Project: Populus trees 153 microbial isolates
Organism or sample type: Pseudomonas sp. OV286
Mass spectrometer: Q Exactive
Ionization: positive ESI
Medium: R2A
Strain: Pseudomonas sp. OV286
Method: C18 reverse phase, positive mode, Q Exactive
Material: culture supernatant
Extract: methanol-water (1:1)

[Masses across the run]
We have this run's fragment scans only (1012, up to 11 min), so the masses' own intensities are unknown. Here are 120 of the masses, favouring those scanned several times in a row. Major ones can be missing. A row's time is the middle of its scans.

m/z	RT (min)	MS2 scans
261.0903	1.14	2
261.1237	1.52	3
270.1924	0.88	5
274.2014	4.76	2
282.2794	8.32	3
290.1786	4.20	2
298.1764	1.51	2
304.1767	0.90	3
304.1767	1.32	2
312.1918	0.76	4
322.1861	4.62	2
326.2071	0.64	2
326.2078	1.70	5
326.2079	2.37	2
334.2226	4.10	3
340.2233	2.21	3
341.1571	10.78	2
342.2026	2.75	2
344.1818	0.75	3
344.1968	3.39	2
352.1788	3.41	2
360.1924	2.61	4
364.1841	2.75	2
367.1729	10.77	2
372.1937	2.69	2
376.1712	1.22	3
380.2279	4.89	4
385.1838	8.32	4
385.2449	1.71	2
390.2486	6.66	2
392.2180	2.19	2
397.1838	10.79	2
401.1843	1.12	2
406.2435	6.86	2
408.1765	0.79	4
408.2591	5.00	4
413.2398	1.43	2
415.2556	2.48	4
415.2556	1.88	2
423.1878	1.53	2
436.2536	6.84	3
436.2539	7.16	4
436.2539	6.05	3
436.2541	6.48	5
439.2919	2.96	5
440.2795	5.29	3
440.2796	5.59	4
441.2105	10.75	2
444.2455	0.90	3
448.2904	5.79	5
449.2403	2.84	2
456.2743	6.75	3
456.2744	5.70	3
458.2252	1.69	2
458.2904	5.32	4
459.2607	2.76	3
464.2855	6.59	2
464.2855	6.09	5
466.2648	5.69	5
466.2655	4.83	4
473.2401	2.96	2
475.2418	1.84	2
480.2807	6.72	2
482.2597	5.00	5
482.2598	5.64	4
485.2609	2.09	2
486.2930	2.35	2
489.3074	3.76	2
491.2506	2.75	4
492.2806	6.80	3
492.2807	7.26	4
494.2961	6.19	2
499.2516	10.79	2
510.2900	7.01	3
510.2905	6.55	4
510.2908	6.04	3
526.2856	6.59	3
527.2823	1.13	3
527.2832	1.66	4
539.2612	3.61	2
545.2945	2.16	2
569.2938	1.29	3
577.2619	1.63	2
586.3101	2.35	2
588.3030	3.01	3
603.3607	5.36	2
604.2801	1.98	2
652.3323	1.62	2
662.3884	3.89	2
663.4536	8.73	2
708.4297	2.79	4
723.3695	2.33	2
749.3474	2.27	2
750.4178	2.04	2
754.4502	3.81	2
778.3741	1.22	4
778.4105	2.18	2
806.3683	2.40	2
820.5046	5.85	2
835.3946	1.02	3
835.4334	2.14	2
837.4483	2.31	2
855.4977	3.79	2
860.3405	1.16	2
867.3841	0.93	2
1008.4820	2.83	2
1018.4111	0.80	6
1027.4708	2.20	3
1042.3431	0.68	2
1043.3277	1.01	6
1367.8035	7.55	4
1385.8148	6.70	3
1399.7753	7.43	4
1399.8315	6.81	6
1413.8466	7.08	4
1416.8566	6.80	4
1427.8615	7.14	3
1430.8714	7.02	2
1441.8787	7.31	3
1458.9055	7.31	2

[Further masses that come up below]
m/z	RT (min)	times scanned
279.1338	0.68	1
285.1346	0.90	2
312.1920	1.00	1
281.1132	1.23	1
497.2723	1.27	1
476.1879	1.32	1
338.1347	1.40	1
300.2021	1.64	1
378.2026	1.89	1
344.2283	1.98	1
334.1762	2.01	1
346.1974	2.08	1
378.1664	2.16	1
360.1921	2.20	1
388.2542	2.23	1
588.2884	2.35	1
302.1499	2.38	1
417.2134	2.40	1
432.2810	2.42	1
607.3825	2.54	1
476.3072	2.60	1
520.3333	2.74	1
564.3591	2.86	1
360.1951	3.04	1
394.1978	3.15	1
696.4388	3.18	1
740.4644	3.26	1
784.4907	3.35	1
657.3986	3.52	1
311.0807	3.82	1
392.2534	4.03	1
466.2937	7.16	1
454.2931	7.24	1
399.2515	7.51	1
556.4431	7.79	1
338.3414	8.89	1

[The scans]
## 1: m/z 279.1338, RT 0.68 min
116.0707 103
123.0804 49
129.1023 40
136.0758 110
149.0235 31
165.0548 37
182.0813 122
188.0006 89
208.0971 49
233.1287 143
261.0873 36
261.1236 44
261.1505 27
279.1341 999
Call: [M+H]+ of C14H18N2O4; a weak lead is prolyltyrosine, O=C(O)C(Cc1ccc(O)cc1)NC(=O)C1CCCN1 or something close to it. (p = 0.51). Likely class: Carboxylic acids and derivatives.
Ranked candidates for C14H18N2O4 [M+H]+: prolyltyrosine, O=C(O)C(Cc1ccc(O)cc1)NC(=O)C1CCCN1: 43%; other: 57%

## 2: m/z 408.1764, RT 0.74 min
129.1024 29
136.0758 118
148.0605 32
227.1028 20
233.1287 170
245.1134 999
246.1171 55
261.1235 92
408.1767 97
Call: [M+H]+ of C19H25N3O7; probably Tyr-Pro-Glu, NC(Cc1ccc(O)cc1)C(=O)N1CCCC1C(=O)NC(CCC(=O)O)C(=O)O or a near isomer. (p = 0.77) Likely class: Polypeptides.

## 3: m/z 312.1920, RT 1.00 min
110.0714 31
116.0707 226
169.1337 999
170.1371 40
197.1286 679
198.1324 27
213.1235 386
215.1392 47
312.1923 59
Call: [M+H]+ of C15H25N3O4; a weak lead is Pro-Val-Pro, CC(C)C(NC(=O)C1CCCN1)C(=O)N1CCCC1C(=O)O or something close to it. (p = 0.52). Likely class: Carboxylic acids and derivatives.
Ranked candidates for C15H25N3O4 [M+H]+: Pro-Val-Pro, CC(C)C(NC(=O)C1CCCN1)C(=O)N1CCCC1C(=O)O: 44%; Val-pro-pro, CC(C)C(N)C(=O)N1CCCC1C(=O)N1CCCC1C(=O)O: 11%; other: 45%

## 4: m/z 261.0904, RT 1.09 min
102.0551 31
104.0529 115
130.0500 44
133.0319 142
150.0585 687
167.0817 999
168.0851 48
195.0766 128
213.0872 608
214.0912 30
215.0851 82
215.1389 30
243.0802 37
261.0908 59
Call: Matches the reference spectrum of PyroGlu-Met. Formula C10H16N2O4S, ion [M+H]+, structure CSCCC(NC(=O)C1CCC(=O)N1)C(=O)O. Stereochemistry is not determined. Compound class: Carboxylic acids and derivatives.

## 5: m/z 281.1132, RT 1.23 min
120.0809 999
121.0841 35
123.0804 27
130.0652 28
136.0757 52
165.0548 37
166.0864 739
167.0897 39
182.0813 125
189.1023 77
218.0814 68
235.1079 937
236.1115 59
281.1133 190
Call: Level 3: C13H16N2O5 | [M+H]+ | Asp-Phe or isomer | NC(CC(=O)O)C(O)=NC(Cc1ccccc1)C(=O)O. Belongs to Carboxylic acids and derivatives.

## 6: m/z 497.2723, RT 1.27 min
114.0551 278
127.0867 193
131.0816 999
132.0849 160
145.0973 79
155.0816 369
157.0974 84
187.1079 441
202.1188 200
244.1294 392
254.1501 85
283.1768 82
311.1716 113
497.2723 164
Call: [M+H]+ of C22H36N6O7; a weak lead is CC(NC(=O)C1CCCN1C(=O)CNC(=O)C(NC(=O)C1CCCN1C(=O)CN)C(C)C)C(=O)O or something close to it. (p = 0.70) Likely class: Polypeptides. This scan alone may not settle the call.

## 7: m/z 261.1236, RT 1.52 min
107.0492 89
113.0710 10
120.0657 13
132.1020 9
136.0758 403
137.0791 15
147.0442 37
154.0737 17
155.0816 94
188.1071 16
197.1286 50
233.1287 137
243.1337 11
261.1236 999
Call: C14H16N2O3, [M+H]+: cyclo(tyrosyl-prolyl) or an isomer (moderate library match). O=C1C(Cc2ccc(O)cc2)N=C(O)C2CCCN12. Compound class: Organic acids and derivatives / Carboxylic acids and derivatives.

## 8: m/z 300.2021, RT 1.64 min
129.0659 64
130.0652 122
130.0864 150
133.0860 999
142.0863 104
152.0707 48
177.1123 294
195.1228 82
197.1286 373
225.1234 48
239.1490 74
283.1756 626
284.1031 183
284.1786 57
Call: [M+NH4]+ of C12H26O7; probably Hexaethylene glycol, OCCOCCOCCOCCOCCOCCO or a near isomer. (p = 0.71).
Ranked candidates for C12H26O7 [M+NH4]+: Hexaethylene glycol, OCCOCCOCCOCCOCCOCCO: 47%; other: 53%

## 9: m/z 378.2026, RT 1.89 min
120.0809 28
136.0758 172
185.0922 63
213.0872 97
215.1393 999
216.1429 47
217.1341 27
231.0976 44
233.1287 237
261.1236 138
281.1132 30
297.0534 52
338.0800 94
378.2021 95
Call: [M+H]+ of C19H27N3O5; probably Tyr-Pro-Val, CC(C)C(NC(=O)C1CCCN1C(=O)C(N)Cc1ccc(O)cc1)C(=O)O or a near isomer. (p = 0.72) Likely class: Carboxylic acids and derivatives.

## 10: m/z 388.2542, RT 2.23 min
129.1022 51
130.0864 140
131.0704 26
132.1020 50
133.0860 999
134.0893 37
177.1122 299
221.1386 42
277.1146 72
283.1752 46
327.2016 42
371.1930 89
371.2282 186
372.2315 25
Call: [M+NH4]+ of C16H34O9, probably Octaethylene glycol, OCCOCCOCCOCCOCCOCCOCCOCCO. (p = 0.89). Likely class: Organooxygen compounds.
Ranked candidates for C16H34O9 [M+NH4]+: Octaethylene glycol, OCCOCCOCCOCCOCCOCCOCCOCCO: 89%; other: 11%

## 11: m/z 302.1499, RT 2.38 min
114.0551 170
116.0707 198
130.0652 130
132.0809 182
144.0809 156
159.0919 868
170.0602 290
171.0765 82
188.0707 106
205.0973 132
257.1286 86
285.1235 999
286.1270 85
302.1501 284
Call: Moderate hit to trp-pro, NC(Cc1c[nH]c2ccccc12)C(=O)N1CCCC1C(=O)O; C16H19N3O3 as [M+H]+. The formula is firmer than the structure. (Organic acids and derivatives > Carboxylic acids and derivatives)

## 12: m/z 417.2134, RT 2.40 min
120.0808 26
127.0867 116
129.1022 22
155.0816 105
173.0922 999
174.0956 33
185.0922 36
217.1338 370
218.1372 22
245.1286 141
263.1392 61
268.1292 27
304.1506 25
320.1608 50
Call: [M+H]+ of C21H28N4O5; a weak lead is O=C(O)CNC(=O)C1CCCN1C(=O)C(Cc1ccccc1)NC(=O)C1CCCN1 or something close to it. (p = 0.53)

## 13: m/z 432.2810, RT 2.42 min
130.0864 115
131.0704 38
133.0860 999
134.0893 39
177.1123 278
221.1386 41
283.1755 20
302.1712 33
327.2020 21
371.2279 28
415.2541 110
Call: C18H38O10, seen as [M+NH4]+; assigned to Nonaethylene glycol, OCCOCCOCCOCCOCCOCCOCCOCCOCCO. (p = 0.91). Likely class: Organooxygen compounds.
Ranked candidates for C18H38O10 [M+NH4]+: Nonaethylene glycol, OCCOCCOCCOCCOCCOCCOCCOCCOCCO: 91%; other: 9%

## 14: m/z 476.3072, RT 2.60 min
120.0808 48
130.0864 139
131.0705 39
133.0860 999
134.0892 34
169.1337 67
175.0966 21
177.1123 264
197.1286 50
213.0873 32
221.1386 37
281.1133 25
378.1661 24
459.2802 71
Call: [M+NH4]+ of C20H42O11; probably decaethylene glycol, OCCOCCOCCOCCOCCOCCOCCOCCOCCOCCO or a near isomer. (p = 0.80).
Ranked candidates for C20H42O11 [M+NH4]+: decaethylene glycol, OCCOCCOCCOCCOCCOCCOCCOCCOCCOCCO: 36%; other: 64%

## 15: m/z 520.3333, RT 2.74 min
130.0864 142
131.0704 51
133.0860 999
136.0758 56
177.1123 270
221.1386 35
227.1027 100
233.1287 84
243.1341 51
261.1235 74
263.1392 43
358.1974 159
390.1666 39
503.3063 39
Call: [M+NH4]+ of C22H46O12; probably undecaethylene glycol, OCCOCCOCCOCCOCCOCCOCCOCCOCCOCCOCCO or a near isomer. (p = 0.78). Likely class: Organooxygen compounds.
Ranked candidates for C22H46O12 [M+NH4]+: undecaethylene glycol, OCCOCCOCCOCCOCCOCCOCCOCCOCCOCCOCCO: 39%; other: 61%

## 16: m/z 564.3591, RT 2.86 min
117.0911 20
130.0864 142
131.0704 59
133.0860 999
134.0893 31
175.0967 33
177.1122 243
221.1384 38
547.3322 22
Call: C24H50O13, seen as [M+NH4]+; assigned to dodecaethylene glycol, OCCOCCOCCOCCOCCOCCOCCOCCOCCOCCOCCOCCO. (p = 0.91). Likely class: Organooxygen compounds.
Ranked candidates for C24H50O13 [M+NH4]+: dodecaethylene glycol, OCCOCCOCCOCCOCCOCCOCCOCCOCCOCCOCCOCCO: 91%; other: 9%

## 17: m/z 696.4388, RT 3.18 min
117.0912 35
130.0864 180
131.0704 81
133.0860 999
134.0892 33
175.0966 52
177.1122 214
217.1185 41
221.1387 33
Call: Tentatively HO-PEG15-OH, OCCOCCOCCOCCOCCOCCOCCOCCOCCOCCOCCOCCOCCOCCOCCO (C30H62O16, [M+NH4]+). (p = 0.60). Likely class: Organooxygen compounds.
Ranked candidates for C30H62O16 [M+NH4]+: HO-PEG15-OH, OCCOCCOCCOCCOCCOCCOCCOCCOCCOCCOCCOCCOCCOCCOCCO: 60%; other: 40%

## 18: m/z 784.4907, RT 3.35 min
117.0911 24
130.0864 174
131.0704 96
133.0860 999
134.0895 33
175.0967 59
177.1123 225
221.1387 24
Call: Tentatively HO-PEG17-OH, OCCOCCOCCOCCOCCOCCOCCOCCOCCOCCOCCOCCOCCOCCOCCOCCOCCO (C34H70O18, [M+NH4]+). (p = 0.57). Likely class: Organooxygen compounds.
Ranked candidates for C34H70O18 [M+NH4]+: HO-PEG17-OH, OCCOCCOCCOCCOCCOCCOCCOCCOCCOCCOCCOCCOCCOCCOCCOCCOCCO: 57%; other: 43%

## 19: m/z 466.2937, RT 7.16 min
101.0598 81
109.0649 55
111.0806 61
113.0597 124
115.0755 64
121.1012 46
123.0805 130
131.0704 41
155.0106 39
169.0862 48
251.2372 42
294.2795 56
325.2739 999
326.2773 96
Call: Fragments are those of a lysophosphatidylethanolamine. Mass fits LPE 17:1, C22H44NO7P, as [M+H]+.

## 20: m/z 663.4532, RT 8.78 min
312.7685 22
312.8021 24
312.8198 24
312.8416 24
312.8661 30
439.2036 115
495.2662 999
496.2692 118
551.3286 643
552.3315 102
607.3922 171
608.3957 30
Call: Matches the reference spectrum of Tris(2,4-di-tert-butylphenyl)phosphate. Formula C42H63O4P, ion [M+H]+, structure CC(C)(C)c1ccc(OP(=O)(Oc2ccc(C(C)(C)C)cc2C(C)(C)C)Oc2ccc(C(C)(C)C)cc2C(C)(C)C)c(C(C)(C)C)c1. Isomers are not excluded. Belongs to Organic acids and derivatives / Organic phosphoric acids and derivatives.

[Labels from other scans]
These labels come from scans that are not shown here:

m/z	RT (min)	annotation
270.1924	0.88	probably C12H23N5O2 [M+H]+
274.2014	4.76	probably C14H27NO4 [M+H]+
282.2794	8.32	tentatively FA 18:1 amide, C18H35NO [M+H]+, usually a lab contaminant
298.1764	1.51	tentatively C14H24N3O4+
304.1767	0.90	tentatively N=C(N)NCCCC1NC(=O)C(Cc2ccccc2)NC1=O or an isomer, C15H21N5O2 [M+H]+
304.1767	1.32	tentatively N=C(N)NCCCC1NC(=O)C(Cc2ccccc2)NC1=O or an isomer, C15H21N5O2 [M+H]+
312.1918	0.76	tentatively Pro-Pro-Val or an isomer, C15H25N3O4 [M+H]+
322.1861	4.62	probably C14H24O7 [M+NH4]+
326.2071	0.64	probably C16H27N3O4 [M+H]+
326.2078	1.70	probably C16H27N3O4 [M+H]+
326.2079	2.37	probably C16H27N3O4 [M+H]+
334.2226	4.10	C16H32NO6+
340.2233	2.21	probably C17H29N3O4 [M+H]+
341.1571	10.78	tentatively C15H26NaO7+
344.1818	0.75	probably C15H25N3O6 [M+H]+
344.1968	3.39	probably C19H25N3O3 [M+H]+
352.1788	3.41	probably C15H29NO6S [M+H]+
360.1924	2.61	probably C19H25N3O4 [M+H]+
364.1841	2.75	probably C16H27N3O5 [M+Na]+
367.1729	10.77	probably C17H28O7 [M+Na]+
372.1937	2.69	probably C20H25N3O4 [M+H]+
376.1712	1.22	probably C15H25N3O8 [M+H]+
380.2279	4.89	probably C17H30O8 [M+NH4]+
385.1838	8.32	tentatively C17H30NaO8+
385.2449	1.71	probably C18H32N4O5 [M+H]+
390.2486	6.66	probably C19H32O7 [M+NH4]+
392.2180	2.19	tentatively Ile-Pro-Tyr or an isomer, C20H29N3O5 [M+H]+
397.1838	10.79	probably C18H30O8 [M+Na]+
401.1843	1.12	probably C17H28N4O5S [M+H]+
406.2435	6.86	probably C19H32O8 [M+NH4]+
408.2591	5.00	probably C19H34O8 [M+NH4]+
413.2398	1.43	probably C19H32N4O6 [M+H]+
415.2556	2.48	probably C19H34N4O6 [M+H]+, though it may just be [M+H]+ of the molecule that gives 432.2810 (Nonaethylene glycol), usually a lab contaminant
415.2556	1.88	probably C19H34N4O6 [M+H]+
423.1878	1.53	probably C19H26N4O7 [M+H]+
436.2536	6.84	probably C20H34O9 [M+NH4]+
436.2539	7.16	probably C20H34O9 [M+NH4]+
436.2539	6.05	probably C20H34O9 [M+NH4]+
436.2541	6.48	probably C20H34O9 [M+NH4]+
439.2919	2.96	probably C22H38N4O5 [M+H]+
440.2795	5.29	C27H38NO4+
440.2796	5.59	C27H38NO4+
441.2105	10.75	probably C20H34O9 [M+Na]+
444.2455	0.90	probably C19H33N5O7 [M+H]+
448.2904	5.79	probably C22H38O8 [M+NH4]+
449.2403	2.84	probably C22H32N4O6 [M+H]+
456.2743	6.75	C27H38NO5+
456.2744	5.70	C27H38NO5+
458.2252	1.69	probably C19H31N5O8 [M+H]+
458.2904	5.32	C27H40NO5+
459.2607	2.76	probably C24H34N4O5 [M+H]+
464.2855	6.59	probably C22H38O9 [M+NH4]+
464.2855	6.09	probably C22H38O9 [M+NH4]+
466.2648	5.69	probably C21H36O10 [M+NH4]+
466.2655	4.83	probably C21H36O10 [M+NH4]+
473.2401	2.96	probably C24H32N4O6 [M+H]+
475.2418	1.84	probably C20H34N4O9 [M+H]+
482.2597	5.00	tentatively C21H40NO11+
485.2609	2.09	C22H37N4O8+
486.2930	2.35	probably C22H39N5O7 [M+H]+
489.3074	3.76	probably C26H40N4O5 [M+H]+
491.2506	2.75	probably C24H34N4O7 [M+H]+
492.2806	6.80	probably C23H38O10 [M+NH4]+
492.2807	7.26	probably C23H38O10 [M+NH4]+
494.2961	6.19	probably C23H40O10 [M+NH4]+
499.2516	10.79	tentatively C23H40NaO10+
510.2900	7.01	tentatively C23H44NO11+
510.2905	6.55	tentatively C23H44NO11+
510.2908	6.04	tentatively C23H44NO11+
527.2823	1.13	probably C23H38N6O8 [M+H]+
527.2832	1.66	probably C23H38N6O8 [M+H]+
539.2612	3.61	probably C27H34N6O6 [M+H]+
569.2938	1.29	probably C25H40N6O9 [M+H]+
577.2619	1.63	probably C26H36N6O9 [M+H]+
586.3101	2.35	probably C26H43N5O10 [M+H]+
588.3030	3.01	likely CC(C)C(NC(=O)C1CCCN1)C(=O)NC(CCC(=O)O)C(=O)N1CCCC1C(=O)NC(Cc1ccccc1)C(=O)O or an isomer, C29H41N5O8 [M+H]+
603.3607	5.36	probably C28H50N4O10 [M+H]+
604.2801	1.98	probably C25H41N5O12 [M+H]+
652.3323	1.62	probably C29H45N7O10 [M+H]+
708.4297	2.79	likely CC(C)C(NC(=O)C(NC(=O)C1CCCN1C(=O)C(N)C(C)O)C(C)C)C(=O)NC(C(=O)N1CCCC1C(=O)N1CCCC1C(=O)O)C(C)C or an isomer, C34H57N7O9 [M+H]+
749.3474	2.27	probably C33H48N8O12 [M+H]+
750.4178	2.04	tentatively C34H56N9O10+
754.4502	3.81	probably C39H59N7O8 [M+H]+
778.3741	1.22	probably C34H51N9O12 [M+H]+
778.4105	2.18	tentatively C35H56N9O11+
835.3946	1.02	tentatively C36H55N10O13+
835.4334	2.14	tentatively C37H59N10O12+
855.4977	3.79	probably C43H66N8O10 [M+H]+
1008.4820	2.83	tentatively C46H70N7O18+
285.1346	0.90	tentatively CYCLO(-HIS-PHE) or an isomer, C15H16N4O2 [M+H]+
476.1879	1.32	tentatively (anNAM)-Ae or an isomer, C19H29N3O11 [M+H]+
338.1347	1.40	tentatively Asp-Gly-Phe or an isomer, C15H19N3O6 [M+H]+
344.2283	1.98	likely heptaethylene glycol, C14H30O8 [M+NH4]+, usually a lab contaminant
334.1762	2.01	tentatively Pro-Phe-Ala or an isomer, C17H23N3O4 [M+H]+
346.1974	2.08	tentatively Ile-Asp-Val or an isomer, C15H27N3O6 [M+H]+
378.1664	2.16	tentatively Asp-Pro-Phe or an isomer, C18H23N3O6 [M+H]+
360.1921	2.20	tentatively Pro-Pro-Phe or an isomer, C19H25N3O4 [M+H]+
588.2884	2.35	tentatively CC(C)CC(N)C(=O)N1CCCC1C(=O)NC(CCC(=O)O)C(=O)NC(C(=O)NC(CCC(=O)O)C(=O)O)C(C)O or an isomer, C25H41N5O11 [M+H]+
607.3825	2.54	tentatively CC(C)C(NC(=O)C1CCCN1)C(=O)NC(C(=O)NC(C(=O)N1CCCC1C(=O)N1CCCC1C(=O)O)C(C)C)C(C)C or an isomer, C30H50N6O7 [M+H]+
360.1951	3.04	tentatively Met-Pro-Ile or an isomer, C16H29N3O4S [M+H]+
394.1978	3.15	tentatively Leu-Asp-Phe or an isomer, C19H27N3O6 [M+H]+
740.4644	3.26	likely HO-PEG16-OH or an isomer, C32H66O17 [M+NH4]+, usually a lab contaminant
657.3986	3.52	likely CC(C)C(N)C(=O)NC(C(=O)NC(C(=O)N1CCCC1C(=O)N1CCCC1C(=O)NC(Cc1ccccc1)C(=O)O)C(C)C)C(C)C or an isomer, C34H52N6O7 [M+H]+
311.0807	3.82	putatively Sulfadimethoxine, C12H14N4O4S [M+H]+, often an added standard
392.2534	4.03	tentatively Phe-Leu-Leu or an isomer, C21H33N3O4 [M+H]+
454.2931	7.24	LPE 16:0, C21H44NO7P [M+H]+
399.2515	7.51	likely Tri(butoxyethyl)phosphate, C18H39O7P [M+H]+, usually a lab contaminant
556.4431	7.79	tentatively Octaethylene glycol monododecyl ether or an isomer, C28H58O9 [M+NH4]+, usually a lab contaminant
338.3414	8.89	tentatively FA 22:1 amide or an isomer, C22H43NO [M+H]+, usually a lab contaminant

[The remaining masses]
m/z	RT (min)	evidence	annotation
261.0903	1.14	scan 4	putatively PyroGlu-Met, C10H16N2O4S [M+H]+
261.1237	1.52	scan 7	tentatively cyclo(tyrosyl-prolyl) or an isomer, C14H16N2O3 [M+H]+
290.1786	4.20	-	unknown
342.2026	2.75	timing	probably [M+H]+ of the molecule that gives 364.1841 (C16H27N3O5)
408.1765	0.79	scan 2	likely Tyr-Pro-Glu or an isomer, C19H25N3O7 [M+H]+
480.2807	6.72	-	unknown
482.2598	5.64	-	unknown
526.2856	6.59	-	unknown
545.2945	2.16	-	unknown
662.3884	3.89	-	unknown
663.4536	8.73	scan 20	putatively Tris(2,4-di-tert-butylphenyl)phosphate, C42H63O4P [M+H]+, usually a lab contaminant
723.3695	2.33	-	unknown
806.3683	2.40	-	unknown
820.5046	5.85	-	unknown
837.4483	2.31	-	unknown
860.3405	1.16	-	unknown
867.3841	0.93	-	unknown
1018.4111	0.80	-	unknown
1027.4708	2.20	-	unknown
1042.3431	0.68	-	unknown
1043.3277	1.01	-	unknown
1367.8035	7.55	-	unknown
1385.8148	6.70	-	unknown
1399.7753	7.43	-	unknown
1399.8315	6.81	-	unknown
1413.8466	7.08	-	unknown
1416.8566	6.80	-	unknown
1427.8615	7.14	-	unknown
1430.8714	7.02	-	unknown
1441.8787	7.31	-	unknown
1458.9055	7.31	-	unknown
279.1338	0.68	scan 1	tentatively prolyltyrosine or an isomer, C14H18N2O4 [M+H]+
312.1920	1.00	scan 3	tentatively Pro-Val-Pro or an isomer, C15H25N3O4 [M+H]+
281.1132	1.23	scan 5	tentatively Asp-Phe or an isomer, C13H16N2O5 [M+H]+
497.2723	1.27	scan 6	tentatively CC(NC(=O)C1CCCN1C(=O)CNC(=O)C(NC(=O)C1CCCN1C(=O)CN)C(C)C)C(=O)O or an isomer, C22H36N6O7 [M+H]+
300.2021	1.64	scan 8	likely Hexaethylene glycol or an isomer, C12H26O7 [M+NH4]+, usually a lab contaminant
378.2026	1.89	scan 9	likely Tyr-Pro-Val or an isomer, C19H27N3O5 [M+H]+
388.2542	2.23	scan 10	likely Octaethylene glycol, C16H34O9 [M+NH4]+, usually a lab contaminant
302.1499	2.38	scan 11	tentatively trp-pro or an isomer, C16H19N3O3 [M+H]+
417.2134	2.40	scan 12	tentatively O=C(O)CNC(=O)C1CCCN1C(=O)C(Cc1ccccc1)NC(=O)C1CCCN1 or an isomer, C21H28N4O5 [M+H]+
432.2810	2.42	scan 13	Nonaethylene glycol, C18H38O10 [M+NH4]+, usually a lab contaminant
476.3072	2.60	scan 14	likely decaethylene glycol or an isomer, C20H42O11 [M+NH4]+, usually a lab contaminant
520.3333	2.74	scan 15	likely undecaethylene glycol or an isomer, C22H46O12 [M+NH4]+, usually a lab contaminant
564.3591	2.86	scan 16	dodecaethylene glycol, C24H50O13 [M+NH4]+, usually a lab contaminant
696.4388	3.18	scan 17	tentatively HO-PEG15-OH, C30H62O16 [M+NH4]+, usually a lab contaminant
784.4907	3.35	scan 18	tentatively HO-PEG17-OH, C34H70O18 [M+NH4]+, usually a lab contaminant
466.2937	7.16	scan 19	LPE 17:1, C22H44NO7P [M+H]+

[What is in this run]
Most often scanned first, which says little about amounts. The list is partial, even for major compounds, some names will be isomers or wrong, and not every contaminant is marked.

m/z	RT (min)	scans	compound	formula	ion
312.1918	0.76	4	tentatively Pro-Pro-Val or an isomer	C15H25N3O4	[M+H]+
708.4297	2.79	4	likely CC(C)C(NC(=O)C(NC(=O)C1CCCN1C(=O)C(N)C(C)O)C(C)C)C(=O)NC(C(=O)N1CCCC1C(=O)N1CCCC1C(=O)O)C(C)C or an isomer	C34H57N7O9	[M+H]+
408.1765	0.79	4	likely Tyr-Pro-Glu or an isomer	C19H25N3O7	[M+H]+
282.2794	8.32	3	tentatively FA 18:1 amide, usually a lab contaminant	C18H35NO	[M+H]+
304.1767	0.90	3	tentatively N=C(N)NCCCC1NC(=O)C(Cc2ccccc2)NC1=O or an isomer	C15H21N5O2	[M+H]+
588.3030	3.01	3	likely CC(C)C(NC(=O)C1CCCN1)C(=O)NC(CCC(=O)O)C(=O)N1CCCC1C(=O)NC(Cc1ccccc1)C(=O)O or an isomer	C29H41N5O8	[M+H]+
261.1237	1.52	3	tentatively cyclo(tyrosyl-prolyl) or an isomer	C14H16N2O3	[M+H]+
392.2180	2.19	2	tentatively Ile-Pro-Tyr or an isomer	C20H29N3O5	[M+H]+
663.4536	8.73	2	putatively Tris(2,4-di-tert-butylphenyl)phosphate, usually a lab contaminant	C42H63O4P	[M+H]+
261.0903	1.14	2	putatively PyroGlu-Met	C10H16N2O4S	[M+H]+
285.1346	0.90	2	tentatively CYCLO(-HIS-PHE) or an isomer	C15H16N4O2	[M+H]+
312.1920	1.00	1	tentatively Pro-Val-Pro or an isomer	C15H25N3O4	[M+H]+
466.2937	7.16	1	LPE 17:1	C22H44NO7P	[M+H]+
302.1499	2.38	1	tentatively trp-pro or an isomer	C16H19N3O3	[M+H]+
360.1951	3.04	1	tentatively Met-Pro-Ile or an isomer	C16H29N3O4S	[M+H]+
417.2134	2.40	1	tentatively O=C(O)CNC(=O)C1CCCN1C(=O)C(Cc1ccccc1)NC(=O)C1CCCN1 or an isomer	C21H28N4O5	[M+H]+
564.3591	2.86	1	dodecaethylene glycol, usually a lab contaminant	C24H50O13	[M+NH4]+
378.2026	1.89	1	likely Tyr-Pro-Val or an isomer	C19H27N3O5	[M+H]+
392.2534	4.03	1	tentatively Phe-Leu-Leu or an isomer	C21H33N3O4	[M+H]+
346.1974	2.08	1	tentatively Ile-Asp-Val or an isomer	C15H27N3O6	[M+H]+
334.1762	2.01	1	tentatively Pro-Phe-Ala or an isomer	C17H23N3O4	[M+H]+
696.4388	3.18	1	tentatively HO-PEG15-OH, usually a lab contaminant	C30H62O16	[M+NH4]+
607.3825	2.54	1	tentatively CC(C)C(NC(=O)C1CCCN1)C(=O)NC(C(=O)NC(C(=O)N1CCCC1C(=O)N1CCCC1C(=O)O)C(C)C)C(C)C or an isomer	C30H50N6O7	[M+H]+
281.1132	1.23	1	tentatively Asp-Phe or an isomer	C13H16N2O5	[M+H]+
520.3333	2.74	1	likely undecaethylene glycol or an isomer, usually a lab contaminant	C22H46O12	[M+NH4]+
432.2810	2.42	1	Nonaethylene glycol, usually a lab contaminant	C18H38O10	[M+NH4]+
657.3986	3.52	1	likely CC(C)C(N)C(=O)NC(C(=O)NC(C(=O)N1CCCC1C(=O)N1CCCC1C(=O)NC(Cc1ccccc1)C(=O)O)C(C)C)C(C)C or an isomer	C34H52N6O7	[M+H]+
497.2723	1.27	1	tentatively CC(NC(=O)C1CCCN1C(=O)CNC(=O)C(NC(=O)C1CCCN1C(=O)CN)C(C)C)C(=O)O or an isomer	C22H36N6O7	[M+H]+
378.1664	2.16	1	tentatively Asp-Pro-Phe or an isomer	C18H23N3O6	[M+H]+
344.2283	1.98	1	likely heptaethylene glycol, usually a lab contaminant	C14H30O8	[M+NH4]+
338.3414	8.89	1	tentatively FA 22:1 amide or an isomer, usually a lab contaminant	C22H43NO	[M+H]+
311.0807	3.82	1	putatively Sulfadimethoxine, often an added standard	C12H14N4O4S	[M+H]+
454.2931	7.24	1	LPE 16:0	C21H44NO7P	[M+H]+
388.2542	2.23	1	likely Octaethylene glycol, usually a lab contaminant	C16H34O9	[M+NH4]+
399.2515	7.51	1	likely Tri(butoxyethyl)phosphate, usually a lab contaminant	C18H39O7P	[M+H]+
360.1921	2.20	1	tentatively Pro-Pro-Phe or an isomer	C19H25N3O4	[M+H]+
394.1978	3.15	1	tentatively Leu-Asp-Phe or an isomer	C19H27N3O6	[M+H]+
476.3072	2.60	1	likely decaethylene glycol or an isomer, usually a lab contaminant	C20H42O11	[M+NH4]+
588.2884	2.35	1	tentatively CC(C)CC(N)C(=O)N1CCCC1C(=O)NC(CCC(=O)O)C(=O)NC(C(=O)NC(CCC(=O)O)C(=O)O)C(C)O or an isomer	C25H41N5O11	[M+H]+
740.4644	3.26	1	likely HO-PEG16-OH or an isomer, usually a lab contaminant	C32H66O17	[M+NH4]+
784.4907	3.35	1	tentatively HO-PEG17-OH, usually a lab contaminant	C34H70O18	[M+NH4]+
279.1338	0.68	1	tentatively prolyltyrosine or an isomer	C14H18N2O4	[M+H]+
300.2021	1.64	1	likely Hexaethylene glycol or an isomer, usually a lab contaminant	C12H26O7	[M+NH4]+
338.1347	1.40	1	tentatively Asp-Gly-Phe or an isomer	C15H19N3O6	[M+H]+
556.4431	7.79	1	tentatively Octaethylene glycol monododecyl ether or an isomer, usually a lab contaminant	C28H58O9	[M+NH4]+
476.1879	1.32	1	tentatively (anNAM)-Ae or an isomer	C19H29N3O11	[M+H]+